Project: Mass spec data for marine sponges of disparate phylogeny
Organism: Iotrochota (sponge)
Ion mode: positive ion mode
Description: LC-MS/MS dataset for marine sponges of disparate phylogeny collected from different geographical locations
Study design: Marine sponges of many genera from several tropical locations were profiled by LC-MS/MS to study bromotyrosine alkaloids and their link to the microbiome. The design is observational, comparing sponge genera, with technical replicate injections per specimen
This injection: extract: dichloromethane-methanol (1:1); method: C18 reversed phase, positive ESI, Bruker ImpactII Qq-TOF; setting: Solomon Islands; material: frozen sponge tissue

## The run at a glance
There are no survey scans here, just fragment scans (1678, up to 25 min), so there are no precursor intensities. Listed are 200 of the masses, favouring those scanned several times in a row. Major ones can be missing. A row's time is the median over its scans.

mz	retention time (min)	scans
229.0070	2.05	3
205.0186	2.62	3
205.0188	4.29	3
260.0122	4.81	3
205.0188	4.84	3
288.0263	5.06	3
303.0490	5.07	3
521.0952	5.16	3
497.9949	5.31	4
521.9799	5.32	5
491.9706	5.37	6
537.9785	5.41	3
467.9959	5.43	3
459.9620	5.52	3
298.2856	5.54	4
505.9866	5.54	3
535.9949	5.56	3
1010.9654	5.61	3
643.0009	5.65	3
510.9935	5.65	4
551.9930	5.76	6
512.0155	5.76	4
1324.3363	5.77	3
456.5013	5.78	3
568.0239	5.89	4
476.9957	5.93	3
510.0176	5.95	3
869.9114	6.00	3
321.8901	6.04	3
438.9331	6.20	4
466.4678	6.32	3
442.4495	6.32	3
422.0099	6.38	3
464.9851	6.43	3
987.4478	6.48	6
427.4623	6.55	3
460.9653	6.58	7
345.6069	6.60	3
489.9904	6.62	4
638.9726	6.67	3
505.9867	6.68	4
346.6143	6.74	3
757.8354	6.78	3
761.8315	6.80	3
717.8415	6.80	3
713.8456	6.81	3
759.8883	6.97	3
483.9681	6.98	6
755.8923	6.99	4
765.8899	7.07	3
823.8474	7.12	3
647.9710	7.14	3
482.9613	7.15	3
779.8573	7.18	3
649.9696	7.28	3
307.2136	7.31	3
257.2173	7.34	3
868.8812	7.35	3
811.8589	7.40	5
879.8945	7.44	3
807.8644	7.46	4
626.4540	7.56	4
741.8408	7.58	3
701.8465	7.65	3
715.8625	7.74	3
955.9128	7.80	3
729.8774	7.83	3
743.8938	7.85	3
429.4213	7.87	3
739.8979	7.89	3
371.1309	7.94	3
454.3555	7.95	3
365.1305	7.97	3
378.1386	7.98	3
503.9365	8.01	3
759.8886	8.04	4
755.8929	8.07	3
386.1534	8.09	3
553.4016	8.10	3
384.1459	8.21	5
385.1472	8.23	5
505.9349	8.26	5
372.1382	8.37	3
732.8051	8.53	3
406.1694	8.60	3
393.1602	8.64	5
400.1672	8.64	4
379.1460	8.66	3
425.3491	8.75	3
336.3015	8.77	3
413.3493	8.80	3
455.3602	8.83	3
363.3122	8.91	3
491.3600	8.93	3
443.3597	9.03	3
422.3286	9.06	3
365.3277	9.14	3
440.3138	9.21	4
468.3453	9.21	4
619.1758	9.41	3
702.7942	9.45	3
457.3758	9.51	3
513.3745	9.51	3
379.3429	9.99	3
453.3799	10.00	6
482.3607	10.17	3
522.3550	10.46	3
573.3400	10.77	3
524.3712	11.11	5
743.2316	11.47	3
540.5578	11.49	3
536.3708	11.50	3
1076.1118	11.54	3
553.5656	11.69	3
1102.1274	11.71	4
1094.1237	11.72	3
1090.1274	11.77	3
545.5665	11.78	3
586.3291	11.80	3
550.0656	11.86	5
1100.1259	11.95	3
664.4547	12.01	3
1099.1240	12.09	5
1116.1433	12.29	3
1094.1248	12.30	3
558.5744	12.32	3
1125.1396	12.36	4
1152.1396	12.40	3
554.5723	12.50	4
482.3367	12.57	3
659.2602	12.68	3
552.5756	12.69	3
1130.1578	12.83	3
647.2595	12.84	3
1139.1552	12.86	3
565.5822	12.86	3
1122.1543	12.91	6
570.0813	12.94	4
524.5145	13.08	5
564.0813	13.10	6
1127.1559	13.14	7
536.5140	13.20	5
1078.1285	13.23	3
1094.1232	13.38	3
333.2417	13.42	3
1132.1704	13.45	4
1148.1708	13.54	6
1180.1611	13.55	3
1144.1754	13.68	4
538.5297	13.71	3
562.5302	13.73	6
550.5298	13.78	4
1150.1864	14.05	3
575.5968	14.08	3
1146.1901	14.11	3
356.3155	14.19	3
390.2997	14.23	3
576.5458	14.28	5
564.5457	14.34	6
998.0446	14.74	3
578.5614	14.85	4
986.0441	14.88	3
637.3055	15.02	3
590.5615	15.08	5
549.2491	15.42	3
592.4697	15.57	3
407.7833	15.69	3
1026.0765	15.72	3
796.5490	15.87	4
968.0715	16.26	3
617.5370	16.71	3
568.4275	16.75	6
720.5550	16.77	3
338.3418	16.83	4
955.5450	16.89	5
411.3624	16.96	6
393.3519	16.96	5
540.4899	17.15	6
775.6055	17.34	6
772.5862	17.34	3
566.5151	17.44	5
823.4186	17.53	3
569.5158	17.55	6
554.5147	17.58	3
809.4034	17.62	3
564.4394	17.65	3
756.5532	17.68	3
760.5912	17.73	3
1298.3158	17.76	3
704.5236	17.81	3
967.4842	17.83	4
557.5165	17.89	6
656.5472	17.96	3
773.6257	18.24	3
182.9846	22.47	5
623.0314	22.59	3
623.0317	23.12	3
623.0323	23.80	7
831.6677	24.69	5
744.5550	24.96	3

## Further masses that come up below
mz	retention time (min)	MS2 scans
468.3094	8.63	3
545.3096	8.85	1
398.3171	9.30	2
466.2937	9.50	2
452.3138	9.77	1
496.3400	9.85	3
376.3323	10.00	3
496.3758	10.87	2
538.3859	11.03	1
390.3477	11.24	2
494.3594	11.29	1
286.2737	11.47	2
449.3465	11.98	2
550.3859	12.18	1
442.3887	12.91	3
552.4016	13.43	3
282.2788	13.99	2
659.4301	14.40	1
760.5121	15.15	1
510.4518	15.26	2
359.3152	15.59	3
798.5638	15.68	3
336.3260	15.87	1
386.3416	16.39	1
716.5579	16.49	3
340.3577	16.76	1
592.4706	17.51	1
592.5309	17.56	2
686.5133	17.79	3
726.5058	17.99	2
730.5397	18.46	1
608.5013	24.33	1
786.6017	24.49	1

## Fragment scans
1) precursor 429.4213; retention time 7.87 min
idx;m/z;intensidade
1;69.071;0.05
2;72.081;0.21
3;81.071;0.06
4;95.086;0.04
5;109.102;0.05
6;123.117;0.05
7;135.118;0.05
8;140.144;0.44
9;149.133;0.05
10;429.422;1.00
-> Tentatively CC(C)=CCNCCCCN(CC=C(C)C)CC1C(C)=CCC2C(C)(C)CCCC12C (C29H52N2, [M+H]+). This scan alone may not settle the call. (p = 0.67).
Ranked candidates for C29H52N2 [M+H]+:
CC(C)=CCNCCCCN(CC=C(C)C)CC1C(C)=CCC2C(C)(C)CCCC12C (67%)
something else (33%)
Assigned peaks:
m/z 429.422 C29H53N2+ (precursor)
m/z 140.144 C9H18N+
m/z 123.117 C9H15+
m/z 109.102 C8H13+
m/z 95.086 C7H11+
m/z 81.071 C6H9+
m/z 72.081 C4H10N+
m/z 69.071 C5H9+

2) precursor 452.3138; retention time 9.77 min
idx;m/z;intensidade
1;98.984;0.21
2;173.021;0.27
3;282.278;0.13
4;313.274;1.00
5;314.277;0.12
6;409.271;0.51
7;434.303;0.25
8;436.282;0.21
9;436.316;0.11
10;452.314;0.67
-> Tentatively the lipid LPE O-17:1 (C22H46NO6P, [M+H]+). (p = 0.68).
Assigned peaks:
m/z 452.314 C22H47NO6P+ (precursor)
m/z 436.282 C21H43NO6P+
m/z 434.303 C22H45NO5P+
m/z 409.271 C20H42O6P+
m/z 313.274 C19H37O3+
m/z 282.278 C18H36NO+
m/z 173.021 C3H10O6P+
m/z 98.984 H4O4P+

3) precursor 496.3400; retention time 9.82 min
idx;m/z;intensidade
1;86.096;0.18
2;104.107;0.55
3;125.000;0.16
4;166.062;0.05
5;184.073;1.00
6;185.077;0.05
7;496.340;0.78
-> [M+H]+ of LPC 16:0, C24H50NO7P (rule-based lipid annotation). Branching and the place of the chain on the backbone are not determined.
Assigned peaks:
m/z 496.340 C24H51NO7P+ (precursor)
m/z 184.073 C5H15NO4P+
m/z 166.062 C5H13NO3P+
m/z 125.000 C2H6O4P+
m/z 104.107 C5H14NO+
m/z 86.096 C5H12N+

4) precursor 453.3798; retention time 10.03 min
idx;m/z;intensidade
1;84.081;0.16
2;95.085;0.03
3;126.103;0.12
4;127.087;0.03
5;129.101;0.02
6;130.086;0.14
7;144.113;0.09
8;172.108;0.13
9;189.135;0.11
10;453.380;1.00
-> Tentatively the lipid FA 18:1 amide of homoarginine (C25H48N4O3, [M+H]+). (p = 0.65).
Assigned peaks:
m/z 453.380 C25H49N4O3+ (precursor)
m/z 189.135 C7H17N4O2+
m/z 172.108 C7H14N3O2+
m/z 144.113 C6H14N3O+
m/z 130.086 C6H12NO2+
m/z 129.101 C6H13N2O+
m/z 127.087 C6H11N2O+
m/z 126.103 C6H12N3+
m/z 95.085 C7H11+
m/z 84.081 C5H10N+

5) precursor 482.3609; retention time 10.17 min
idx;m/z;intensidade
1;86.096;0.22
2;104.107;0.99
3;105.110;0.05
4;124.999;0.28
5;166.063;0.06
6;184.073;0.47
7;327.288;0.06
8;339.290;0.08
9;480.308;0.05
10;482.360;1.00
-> LPC O-16:0, C24H52NO6P, [M+H]+ (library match). Branching and the place of the chain on the backbone are not determined. Class: ether lysophosphatidylcholine.
Assigned peaks:
m/z 482.360 C24H53NO6P+ (precursor)
m/z 184.073 C5H15NO4P+
m/z 166.063 C5H13NO3P+
m/z 124.999 C2H6O4P+
m/z 104.107 C5H14NO+
m/z 86.096 C5H12N+

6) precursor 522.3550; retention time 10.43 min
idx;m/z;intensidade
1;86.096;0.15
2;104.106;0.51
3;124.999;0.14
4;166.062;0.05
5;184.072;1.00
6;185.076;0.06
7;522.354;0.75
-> [M+H]+ of LPC 18:1, C26H52NO7P (rule-based lipid annotation). Double-bond position and branching are not determined.
Assigned peaks:
m/z 522.354 C26H53NO7P+ (precursor)
m/z 184.072 C5H15NO4P+
m/z 166.062 C5H13NO3P+
m/z 124.999 C2H6O4P+
m/z 104.106 C5H14NO+
m/z 86.096 C5H12N+

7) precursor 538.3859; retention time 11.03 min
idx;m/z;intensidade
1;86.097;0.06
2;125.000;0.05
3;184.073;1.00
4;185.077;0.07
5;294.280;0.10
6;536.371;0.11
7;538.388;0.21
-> Likely the lipid LPC 19:0 (C27H56NO7P, [M+H]+). (p = 0.81).
Assigned peaks:
m/z 538.388 C27H57NO7P+ (precursor)
m/z 294.280 C19H36NO+
m/z 184.073 C5H15NO4P+
m/z 125.000 C2H6O4P+
m/z 86.097 C5H12N+

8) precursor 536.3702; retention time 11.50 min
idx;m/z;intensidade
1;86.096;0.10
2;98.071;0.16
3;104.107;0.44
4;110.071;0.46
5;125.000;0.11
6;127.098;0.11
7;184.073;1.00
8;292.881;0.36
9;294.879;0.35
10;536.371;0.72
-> lysophosphatidylcholine; LPC 19:1; C27H54NO7P; [M+H]+.
Assigned peaks:
m/z 536.371 C27H55NO7P+ (precursor)
m/z 184.073 C5H15NO4P+
m/z 125.000 C2H6O4P+
m/z 104.107 C5H14NO+
m/z 86.096 C5H12N+

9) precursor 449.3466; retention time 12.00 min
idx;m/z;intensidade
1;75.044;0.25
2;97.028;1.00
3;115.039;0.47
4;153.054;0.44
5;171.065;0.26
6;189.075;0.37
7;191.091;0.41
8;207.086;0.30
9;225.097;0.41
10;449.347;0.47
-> Tentatively CCCCCCCCCCCCCCCCOCC(O)COC1C(O)C(O)C(O)C1O or a related isomer (C24H48O7, [M+H]+). (p = 0.50).
Ranked candidates for C24H48O7 [M+H]+:
CCCCCCCCCCCCCCCCOCC(O)COC1C(O)C(O)C(O)C1O (21%)
CCCCCC(C)CCCCCCCCCOCC(O)COC1C(O)C(O)C(O)C1O (5%)
something else (74%)
Assigned peaks:
m/z 449.347 C24H49O7+ (precursor)
m/z 225.097 C8H17O7+
m/z 207.086 C8H15O6+
m/z 191.091 C8H15O5+
m/z 189.075 C8H13O5+
m/z 171.065 C8H11O4+
m/z 153.054 C8H9O3+
m/z 115.039 C5H7O3+
m/z 97.028 C5H5O2+
m/z 75.044 C3H7O2+

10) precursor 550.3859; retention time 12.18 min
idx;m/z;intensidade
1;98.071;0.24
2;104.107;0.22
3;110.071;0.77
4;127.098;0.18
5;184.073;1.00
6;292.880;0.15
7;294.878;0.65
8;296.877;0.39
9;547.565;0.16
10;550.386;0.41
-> Level 3: LPC 20:1 | C28H56NO7P | [M+H]+.
Assigned peaks:
m/z 550.386 C28H57NO7P+ (precursor)
m/z 184.073 C5H15NO4P+
m/z 104.107 C5H14NO+

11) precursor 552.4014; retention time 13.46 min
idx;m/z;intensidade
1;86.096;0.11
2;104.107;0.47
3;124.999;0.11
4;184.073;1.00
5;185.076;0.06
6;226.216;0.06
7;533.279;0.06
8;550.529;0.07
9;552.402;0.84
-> LPC 20:0, C28H58NO7P, [M+H]+; lysophosphatidylcholine by its class-specific fragments.
Assigned peaks:
m/z 552.402 C28H59NO7P+ (precursor)
m/z 226.216 C14H28NO+
m/z 184.073 C5H15NO4P+
m/z 124.999 C2H6O4P+
m/z 104.107 C5H14NO+
m/z 86.096 C5H12N+

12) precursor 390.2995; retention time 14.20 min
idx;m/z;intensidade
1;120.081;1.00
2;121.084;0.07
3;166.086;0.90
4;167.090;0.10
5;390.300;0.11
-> Putatively Phe-C15:0 (C24H39NO3, [M+H]+): CCCCCCCCCCCCCCC(=O)NC(Cc1ccccc1)C(=O)O The spectrum does not place double bonds or branches.
Assigned peaks:
m/z 390.300 C24H40NO3+ (precursor)
m/z 166.086 C9H12NO2+
m/z 120.081 C8H10N+

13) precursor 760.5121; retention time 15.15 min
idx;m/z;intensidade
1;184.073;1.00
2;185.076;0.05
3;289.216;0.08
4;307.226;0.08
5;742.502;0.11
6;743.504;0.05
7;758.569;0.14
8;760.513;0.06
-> Lipid PS 34:2 (C40H74NO10P, [M+H]+); chains and positions are not fixed. (p = 0.95).
Assigned peaks:
m/z 760.513 C40H75NO10P+ (precursor)
m/z 742.502 C40H73NO9P+
m/z 307.226 C19H31O3+
m/z 289.216 C19H29O2+
m/z 184.073 C5H15NO4P+

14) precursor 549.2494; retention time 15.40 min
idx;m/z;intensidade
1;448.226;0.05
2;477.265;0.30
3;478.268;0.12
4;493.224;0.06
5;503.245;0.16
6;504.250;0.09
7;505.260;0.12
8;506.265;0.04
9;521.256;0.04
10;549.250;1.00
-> Tentatively C=Cc1c(C)c2cc3nc4c5c6nc(cc7[nH]c(cc1[nH]2)c(C)c7CC)C(C)=C6C(=O)OC5(O)C(=O)CCC4C3C or a related isomer (C33H32N4O4, [M+H]+). (p = 0.50). Class: Tetrapyrroles and derivatives.
Ranked candidates for C33H32N4O4 [M+H]+:
C=Cc1c(C)c2cc3nc4c5c6nc(cc7[nH]c(cc1[nH]2)c(C)c7CC)C(C)=C6C(=O)OC5(O)C(=O)CCC4C3C (35%)
C=CC1=C(C)c2cc3[nH]c(c4c5[nH]c(cc6nc(cc1n2)C(C)=C6CC)c(C)c5C(=O)OC4=O)C(CCC=O)C3C (in silico) (4%)
something else (61%)
Assigned peaks:
m/z 549.250 C33H33N4O4+ (precursor)
m/z 521.256 C32H33N4O3+
m/z 505.260 C32H33N4O2+
m/z 504.250 C32H32N4O2+•
m/z 503.245 C32H31N4O2+
m/z 493.224 C30H29N4O3+
m/z 477.265 C31H33N4O+
m/z 448.226 C31H30NO2+

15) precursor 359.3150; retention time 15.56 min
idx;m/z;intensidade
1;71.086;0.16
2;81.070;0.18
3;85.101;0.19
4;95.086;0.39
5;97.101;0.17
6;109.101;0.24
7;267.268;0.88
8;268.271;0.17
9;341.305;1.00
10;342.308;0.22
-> [M+H]+ of C21H42O4. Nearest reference: MG 18:0; the fit is partial. Branching and the place of the chain on the backbone are not determined. (monoacylglycerol).
Assigned peaks:
m/z 341.305 C21H41O3+
m/z 267.268 C18H35O+
m/z 109.101 C8H13+
m/z 97.101 C7H13+
m/z 95.086 C7H11+
m/z 85.101 C6H13+
m/z 81.070 C6H9+
m/z 71.086 C5H11+

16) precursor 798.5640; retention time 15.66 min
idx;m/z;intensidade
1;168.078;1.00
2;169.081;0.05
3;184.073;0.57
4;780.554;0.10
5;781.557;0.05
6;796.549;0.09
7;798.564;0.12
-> Likely the lipid PC 36:4;O (C44H80NO9P, [M+H]+). (p = 0.74).
Assigned peaks:
m/z 798.564 C44H81NO9P+ (precursor)
m/z 780.554 C44H79NO8P+
m/z 184.073 C5H15NO4P+
m/z 168.078 C5H15NO3P+

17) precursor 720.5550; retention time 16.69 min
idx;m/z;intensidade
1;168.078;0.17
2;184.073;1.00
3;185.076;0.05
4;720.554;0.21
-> Level 3: PC 31:0 | C39H78NO8P | [M+H]+.
Assigned peaks:
m/z 720.554 C39H79NO8P+ (precursor)
m/z 184.073 C5H15NO4P+
m/z 168.078 C5H15NO3P+

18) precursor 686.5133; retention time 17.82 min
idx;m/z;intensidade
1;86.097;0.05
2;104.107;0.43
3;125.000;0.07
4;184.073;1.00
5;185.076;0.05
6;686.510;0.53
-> Lipid: PC O-30:3 (C38H72NO7P, [M+H]+).
Assigned peaks:
m/z 686.510 C38H73NO7P+ (precursor)
m/z 184.073 C5H15NO4P+
m/z 125.000 C2H6O4P+
m/z 104.107 C5H14NO+
m/z 86.097 C5H12N+

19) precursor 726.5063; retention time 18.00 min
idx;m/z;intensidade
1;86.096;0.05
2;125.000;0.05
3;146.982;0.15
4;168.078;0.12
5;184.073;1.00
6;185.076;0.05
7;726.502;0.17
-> Likely the lipid PC 32:4 (C40H72NO8P, [M+H]+). (p = 0.74).
Assigned peaks:
m/z 726.502 C40H73NO8P+ (precursor)
m/z 184.073 C5H15NO4P+
m/z 168.078 C5H15NO3P+
m/z 125.000 C2H6O4P+
m/z 86.096 C5H12N+

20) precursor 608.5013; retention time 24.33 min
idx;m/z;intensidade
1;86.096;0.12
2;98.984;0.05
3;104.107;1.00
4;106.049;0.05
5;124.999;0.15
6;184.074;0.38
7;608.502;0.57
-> Lipid LPC O-25:0 (C33H70NO6P, [M+H]+); chains and positions are not fixed. (p = 0.92).
Assigned peaks:
m/z 608.502 C33H71NO6P+ (precursor)
m/z 184.074 C5H15NO4P+
m/z 124.999 C2H6O4P+
m/z 106.049 C3H8NO3+
m/z 104.107 C5H14NO+
m/z 98.984 H4O4P+
m/z 86.096 C5H12N+

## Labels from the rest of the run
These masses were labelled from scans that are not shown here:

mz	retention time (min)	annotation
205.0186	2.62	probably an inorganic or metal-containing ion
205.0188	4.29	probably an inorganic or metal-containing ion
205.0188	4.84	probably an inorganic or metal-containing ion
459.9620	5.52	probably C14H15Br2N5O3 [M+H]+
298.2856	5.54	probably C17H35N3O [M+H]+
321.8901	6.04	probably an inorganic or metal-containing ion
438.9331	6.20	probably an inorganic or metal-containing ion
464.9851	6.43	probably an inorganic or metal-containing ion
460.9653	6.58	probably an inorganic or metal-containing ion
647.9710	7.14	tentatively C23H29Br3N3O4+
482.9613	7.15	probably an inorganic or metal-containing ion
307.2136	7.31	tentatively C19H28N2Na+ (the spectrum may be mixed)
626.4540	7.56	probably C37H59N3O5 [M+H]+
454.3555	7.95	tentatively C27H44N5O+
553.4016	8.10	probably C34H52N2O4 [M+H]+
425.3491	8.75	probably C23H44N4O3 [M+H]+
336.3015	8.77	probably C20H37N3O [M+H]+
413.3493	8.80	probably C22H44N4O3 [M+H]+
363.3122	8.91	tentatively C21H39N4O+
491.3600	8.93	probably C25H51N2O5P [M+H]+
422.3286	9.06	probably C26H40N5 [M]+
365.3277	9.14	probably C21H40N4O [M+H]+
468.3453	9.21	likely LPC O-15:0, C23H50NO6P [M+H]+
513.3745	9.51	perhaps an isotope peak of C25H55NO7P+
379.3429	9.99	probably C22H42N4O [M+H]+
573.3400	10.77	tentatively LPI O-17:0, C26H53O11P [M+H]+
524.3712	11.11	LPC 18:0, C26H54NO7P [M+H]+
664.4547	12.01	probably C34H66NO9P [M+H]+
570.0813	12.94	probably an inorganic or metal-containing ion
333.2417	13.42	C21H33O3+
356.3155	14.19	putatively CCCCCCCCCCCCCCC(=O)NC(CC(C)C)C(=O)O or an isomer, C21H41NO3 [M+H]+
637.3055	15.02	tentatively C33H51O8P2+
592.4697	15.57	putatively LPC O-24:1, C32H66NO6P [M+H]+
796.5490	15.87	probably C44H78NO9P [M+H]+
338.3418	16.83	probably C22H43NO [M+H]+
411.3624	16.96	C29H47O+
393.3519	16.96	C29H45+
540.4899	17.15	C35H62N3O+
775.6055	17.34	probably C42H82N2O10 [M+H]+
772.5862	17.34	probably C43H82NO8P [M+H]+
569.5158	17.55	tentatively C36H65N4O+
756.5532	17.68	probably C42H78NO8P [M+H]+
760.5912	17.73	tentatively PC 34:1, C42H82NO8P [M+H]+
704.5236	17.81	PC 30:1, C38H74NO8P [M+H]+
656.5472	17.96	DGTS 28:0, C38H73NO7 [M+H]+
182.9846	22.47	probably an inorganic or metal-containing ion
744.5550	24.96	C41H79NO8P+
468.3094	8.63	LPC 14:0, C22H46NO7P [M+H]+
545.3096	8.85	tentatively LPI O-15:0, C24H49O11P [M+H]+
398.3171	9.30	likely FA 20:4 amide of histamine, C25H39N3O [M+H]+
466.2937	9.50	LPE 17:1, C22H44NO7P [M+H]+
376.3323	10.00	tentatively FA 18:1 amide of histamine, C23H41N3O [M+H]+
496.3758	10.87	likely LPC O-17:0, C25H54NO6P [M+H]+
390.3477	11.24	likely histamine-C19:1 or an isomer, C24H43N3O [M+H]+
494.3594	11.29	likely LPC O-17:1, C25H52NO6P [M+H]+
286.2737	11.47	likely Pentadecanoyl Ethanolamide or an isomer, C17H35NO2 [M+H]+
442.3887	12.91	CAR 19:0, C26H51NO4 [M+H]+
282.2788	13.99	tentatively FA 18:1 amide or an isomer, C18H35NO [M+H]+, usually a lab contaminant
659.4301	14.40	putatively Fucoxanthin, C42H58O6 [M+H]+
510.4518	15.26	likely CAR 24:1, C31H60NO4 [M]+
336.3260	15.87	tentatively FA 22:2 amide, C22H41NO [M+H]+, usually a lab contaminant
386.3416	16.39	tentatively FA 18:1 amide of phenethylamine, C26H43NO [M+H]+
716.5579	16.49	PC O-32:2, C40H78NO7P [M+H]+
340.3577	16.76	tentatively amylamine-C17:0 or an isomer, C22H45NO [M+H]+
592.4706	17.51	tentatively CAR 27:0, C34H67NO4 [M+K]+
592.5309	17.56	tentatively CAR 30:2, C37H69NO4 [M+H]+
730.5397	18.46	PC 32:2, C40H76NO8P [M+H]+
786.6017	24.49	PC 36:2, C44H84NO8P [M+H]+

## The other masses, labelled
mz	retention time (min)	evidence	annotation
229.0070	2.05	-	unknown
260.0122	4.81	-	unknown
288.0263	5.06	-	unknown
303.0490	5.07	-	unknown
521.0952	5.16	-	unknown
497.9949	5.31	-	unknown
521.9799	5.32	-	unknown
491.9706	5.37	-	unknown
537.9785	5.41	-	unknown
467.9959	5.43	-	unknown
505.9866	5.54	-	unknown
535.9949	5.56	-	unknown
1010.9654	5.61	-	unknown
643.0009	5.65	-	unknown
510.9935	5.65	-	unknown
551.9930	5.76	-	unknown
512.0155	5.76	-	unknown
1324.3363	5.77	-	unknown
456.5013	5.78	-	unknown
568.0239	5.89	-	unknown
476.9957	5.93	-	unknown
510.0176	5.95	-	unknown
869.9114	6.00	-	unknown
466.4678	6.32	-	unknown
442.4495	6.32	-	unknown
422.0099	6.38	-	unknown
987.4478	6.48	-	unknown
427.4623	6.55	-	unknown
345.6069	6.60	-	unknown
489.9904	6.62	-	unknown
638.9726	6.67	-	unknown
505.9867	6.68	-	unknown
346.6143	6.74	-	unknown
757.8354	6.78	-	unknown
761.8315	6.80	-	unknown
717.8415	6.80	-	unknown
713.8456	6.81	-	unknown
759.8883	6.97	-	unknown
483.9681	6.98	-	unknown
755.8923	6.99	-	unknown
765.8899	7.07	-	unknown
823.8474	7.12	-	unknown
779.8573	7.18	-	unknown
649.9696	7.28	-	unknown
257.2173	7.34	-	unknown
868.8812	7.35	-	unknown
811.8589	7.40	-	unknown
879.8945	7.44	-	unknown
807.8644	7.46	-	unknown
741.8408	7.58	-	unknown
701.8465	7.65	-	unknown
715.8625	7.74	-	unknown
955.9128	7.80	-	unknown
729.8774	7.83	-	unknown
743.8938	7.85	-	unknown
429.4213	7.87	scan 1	tentatively CC(C)=CCNCCCCN(CC=C(C)C)CC1C(C)=CCC2C(C)(C)CCCC12C, C29H52N2 [M+H]+
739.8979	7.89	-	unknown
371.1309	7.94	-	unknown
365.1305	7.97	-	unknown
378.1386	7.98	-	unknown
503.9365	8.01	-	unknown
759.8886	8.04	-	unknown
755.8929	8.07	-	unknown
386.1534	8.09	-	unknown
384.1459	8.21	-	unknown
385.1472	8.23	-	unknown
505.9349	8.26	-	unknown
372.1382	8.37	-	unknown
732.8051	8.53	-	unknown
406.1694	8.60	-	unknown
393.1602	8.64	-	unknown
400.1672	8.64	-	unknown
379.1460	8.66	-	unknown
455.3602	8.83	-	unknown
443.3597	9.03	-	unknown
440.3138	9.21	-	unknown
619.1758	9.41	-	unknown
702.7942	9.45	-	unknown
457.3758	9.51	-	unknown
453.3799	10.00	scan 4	tentatively FA 18:1 amide of homoarginine, C25H48N4O3 [M+H]+
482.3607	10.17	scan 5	putatively LPC O-16:0, C24H52NO6P [M+H]+
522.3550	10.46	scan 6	LPC 18:1, C26H52NO7P [M+H]+
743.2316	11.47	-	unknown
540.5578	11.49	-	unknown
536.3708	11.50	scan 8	LPC 19:1, C27H54NO7P [M+H]+
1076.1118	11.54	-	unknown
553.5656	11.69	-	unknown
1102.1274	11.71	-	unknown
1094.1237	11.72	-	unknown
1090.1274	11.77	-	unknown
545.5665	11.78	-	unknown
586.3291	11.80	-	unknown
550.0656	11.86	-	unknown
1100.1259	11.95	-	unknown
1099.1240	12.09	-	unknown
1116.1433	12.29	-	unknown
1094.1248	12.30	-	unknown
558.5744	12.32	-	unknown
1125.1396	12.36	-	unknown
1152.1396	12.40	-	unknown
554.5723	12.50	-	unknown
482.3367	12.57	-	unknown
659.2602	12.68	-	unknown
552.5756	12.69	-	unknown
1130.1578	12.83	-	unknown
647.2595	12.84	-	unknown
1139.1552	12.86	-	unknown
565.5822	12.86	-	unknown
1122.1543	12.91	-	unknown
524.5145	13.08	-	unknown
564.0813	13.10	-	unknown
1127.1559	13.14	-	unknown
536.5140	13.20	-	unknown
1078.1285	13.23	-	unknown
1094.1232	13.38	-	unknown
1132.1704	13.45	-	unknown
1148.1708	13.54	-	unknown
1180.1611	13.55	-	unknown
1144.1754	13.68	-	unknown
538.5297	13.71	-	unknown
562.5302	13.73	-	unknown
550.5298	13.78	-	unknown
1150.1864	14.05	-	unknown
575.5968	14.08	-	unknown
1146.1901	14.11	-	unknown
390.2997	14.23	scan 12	putatively Phe-C15:0 or an isomer, C24H39NO3 [M+H]+
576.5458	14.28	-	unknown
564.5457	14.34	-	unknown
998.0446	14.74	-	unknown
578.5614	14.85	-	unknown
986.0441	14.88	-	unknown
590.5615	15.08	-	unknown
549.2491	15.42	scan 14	tentatively C=Cc1c(C)c2cc3nc4c5c6nc(cc7[nH]c(cc1[nH]2)c(C)c7CC)C(C)=C6C(=O)OC5(O)C(=O)CCC4C3C or an isomer, C33H32N4O4 [M+H]+
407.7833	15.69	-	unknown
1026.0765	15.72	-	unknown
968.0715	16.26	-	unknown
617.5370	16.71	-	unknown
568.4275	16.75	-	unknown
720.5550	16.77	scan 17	PC 31:0, C39H78NO8P [M+H]+
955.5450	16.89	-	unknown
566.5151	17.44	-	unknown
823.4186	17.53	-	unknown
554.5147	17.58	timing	probably [M+H]+ of the molecule that gives 592.4706 (tentatively CAR 27:0)
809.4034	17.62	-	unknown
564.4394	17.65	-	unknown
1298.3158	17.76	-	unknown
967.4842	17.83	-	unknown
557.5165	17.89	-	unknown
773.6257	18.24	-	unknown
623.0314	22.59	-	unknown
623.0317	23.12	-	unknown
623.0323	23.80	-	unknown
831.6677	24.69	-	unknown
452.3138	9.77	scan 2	tentatively LPE O-17:1, C22H46NO6P [M+H]+
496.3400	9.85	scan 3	LPC 16:0, C24H50NO7P [M+H]+
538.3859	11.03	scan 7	likely LPC 19:0, C27H56NO7P [M+H]+
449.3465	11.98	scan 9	tentatively CCCCCCCCCCCCCCCCOCC(O)COC1C(O)C(O)C(O)C1O or an isomer, C24H48O7 [M+H]+
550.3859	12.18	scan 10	LPC 20:1, C28H56NO7P [M+H]+
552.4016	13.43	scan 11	LPC 20:0, C28H58NO7P [M+H]+
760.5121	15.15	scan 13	PS 34:2, C40H74NO10P [M+H]+
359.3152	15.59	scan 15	tentatively MG 18:0 or an isomer, C21H42O4 [M+H]+
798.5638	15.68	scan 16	likely PC 36:4;O, C44H80NO9P [M+H]+
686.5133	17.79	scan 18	PC O-30:3, C38H72NO7P [M+H]+
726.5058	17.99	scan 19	likely PC 32:4, C40H72NO8P [M+H]+
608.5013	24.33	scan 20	LPC O-25:0, C33H70NO6P [M+H]+

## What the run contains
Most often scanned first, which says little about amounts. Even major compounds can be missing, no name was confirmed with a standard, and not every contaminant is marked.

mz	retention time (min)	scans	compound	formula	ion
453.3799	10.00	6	tentatively FA 18:1 amide of homoarginine	C25H48N4O3	[M+H]+
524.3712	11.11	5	LPC 18:0	C26H54NO7P	[M+H]+
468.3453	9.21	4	likely LPC O-15:0	C23H50NO6P	[M+H]+
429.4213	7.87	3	tentatively CC(C)=CCNCCCCN(CC=C(C)C)CC1C(C)=CCC2C(C)(C)CCCC12C	C29H52N2	[M+H]+
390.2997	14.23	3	putatively Phe-C15:0 or an isomer	C24H39NO3	[M+H]+
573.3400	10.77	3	tentatively LPI O-17:0	C26H53O11P	[M+H]+
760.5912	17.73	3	tentatively PC 34:1	C42H82NO8P	[M+H]+
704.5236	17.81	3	PC 30:1	C38H74NO8P	[M+H]+
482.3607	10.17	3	putatively LPC O-16:0	C24H52NO6P	[M+H]+
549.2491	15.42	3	tentatively C=Cc1c(C)c2cc3nc4c5c6nc(cc7[nH]c(cc1[nH]2)c(C)c7CC)C(C)=C6C(=O)OC5(O)C(=O)CCC4C3C or an isomer	C33H32N4O4	[M+H]+
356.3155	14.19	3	putatively CCCCCCCCCCCCCCC(=O)NC(CC(C)C)C(=O)O or an isomer	C21H41NO3	[M+H]+
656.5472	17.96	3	DGTS 28:0	C38H73NO7	[M+H]+
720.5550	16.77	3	PC 31:0	C39H78NO8P	[M+H]+
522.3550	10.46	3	LPC 18:1	C26H52NO7P	[M+H]+
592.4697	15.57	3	putatively LPC O-24:1	C32H66NO6P	[M+H]+
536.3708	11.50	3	LPC 19:1	C27H54NO7P	[M+H]+
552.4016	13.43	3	LPC 20:0	C28H58NO7P	[M+H]+
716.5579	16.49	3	PC O-32:2	C40H78NO7P	[M+H]+
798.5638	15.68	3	likely PC 36:4;O	C44H80NO9P	[M+H]+
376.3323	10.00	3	tentatively FA 18:1 amide of histamine	C23H41N3O	[M+H]+
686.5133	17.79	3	PC O-30:3	C38H72NO7P	[M+H]+
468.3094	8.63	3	LPC 14:0	C22H46NO7P	[M+H]+
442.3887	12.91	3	CAR 19:0	C26H51NO4	[M+H]+
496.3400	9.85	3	LPC 16:0	C24H50NO7P	[M+H]+
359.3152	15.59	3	tentatively MG 18:0 or an isomer	C21H42O4	[M+H]+
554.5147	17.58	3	tentatively CAR 27:0	C34H67NO4	probably [M+H]+
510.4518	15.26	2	likely CAR 24:1	C31H60NO4	[M]+
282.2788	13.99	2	tentatively FA 18:1 amide or an isomer, usually a lab contaminant	C18H35NO	[M+H]+
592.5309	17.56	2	tentatively CAR 30:2	C37H69NO4	[M+H]+
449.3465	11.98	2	tentatively CCCCCCCCCCCCCCCCOCC(O)COC1C(O)C(O)C(O)C1O or an isomer	C24H48O7	[M+H]+
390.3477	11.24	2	likely histamine-C19:1 or an isomer	C24H43N3O	[M+H]+
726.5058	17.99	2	likely PC 32:4	C40H72NO8P	[M+H]+
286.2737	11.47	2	likely Pentadecanoyl Ethanolamide or an isomer	C17H35NO2	[M+H]+
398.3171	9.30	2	likely FA 20:4 amide of histamine	C25H39N3O	[M+H]+
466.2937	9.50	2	LPE 17:1	C22H44NO7P	[M+H]+
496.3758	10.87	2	likely LPC O-17:0	C25H54NO6P	[M+H]+
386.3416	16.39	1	tentatively FA 18:1 amide of phenethylamine	C26H43NO	[M+H]+
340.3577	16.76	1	tentatively amylamine-C17:0 or an isomer	C22H45NO	[M+H]+
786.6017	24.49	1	PC 36:2	C44H84NO8P	[M+H]+
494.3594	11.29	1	likely LPC O-17:1	C25H52NO6P	[M+H]+
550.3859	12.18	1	LPC 20:1	C28H56NO7P	[M+H]+
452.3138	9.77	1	tentatively LPE O-17:1	C22H46NO6P	[M+H]+
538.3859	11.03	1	likely LPC 19:0	C27H56NO7P	[M+H]+
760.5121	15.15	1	PS 34:2	C40H74NO10P	[M+H]+
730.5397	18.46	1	PC 32:2	C40H76NO8P	[M+H]+
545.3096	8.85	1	tentatively LPI O-15:0	C24H49O11P	[M+H]+
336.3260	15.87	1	tentatively FA 22:2 amide, usually a lab contaminant	C22H41NO	[M+H]+
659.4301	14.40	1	putatively Fucoxanthin	C42H58O6	[M+H]+
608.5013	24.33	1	LPC O-25:0	C33H70NO6P	[M+H]+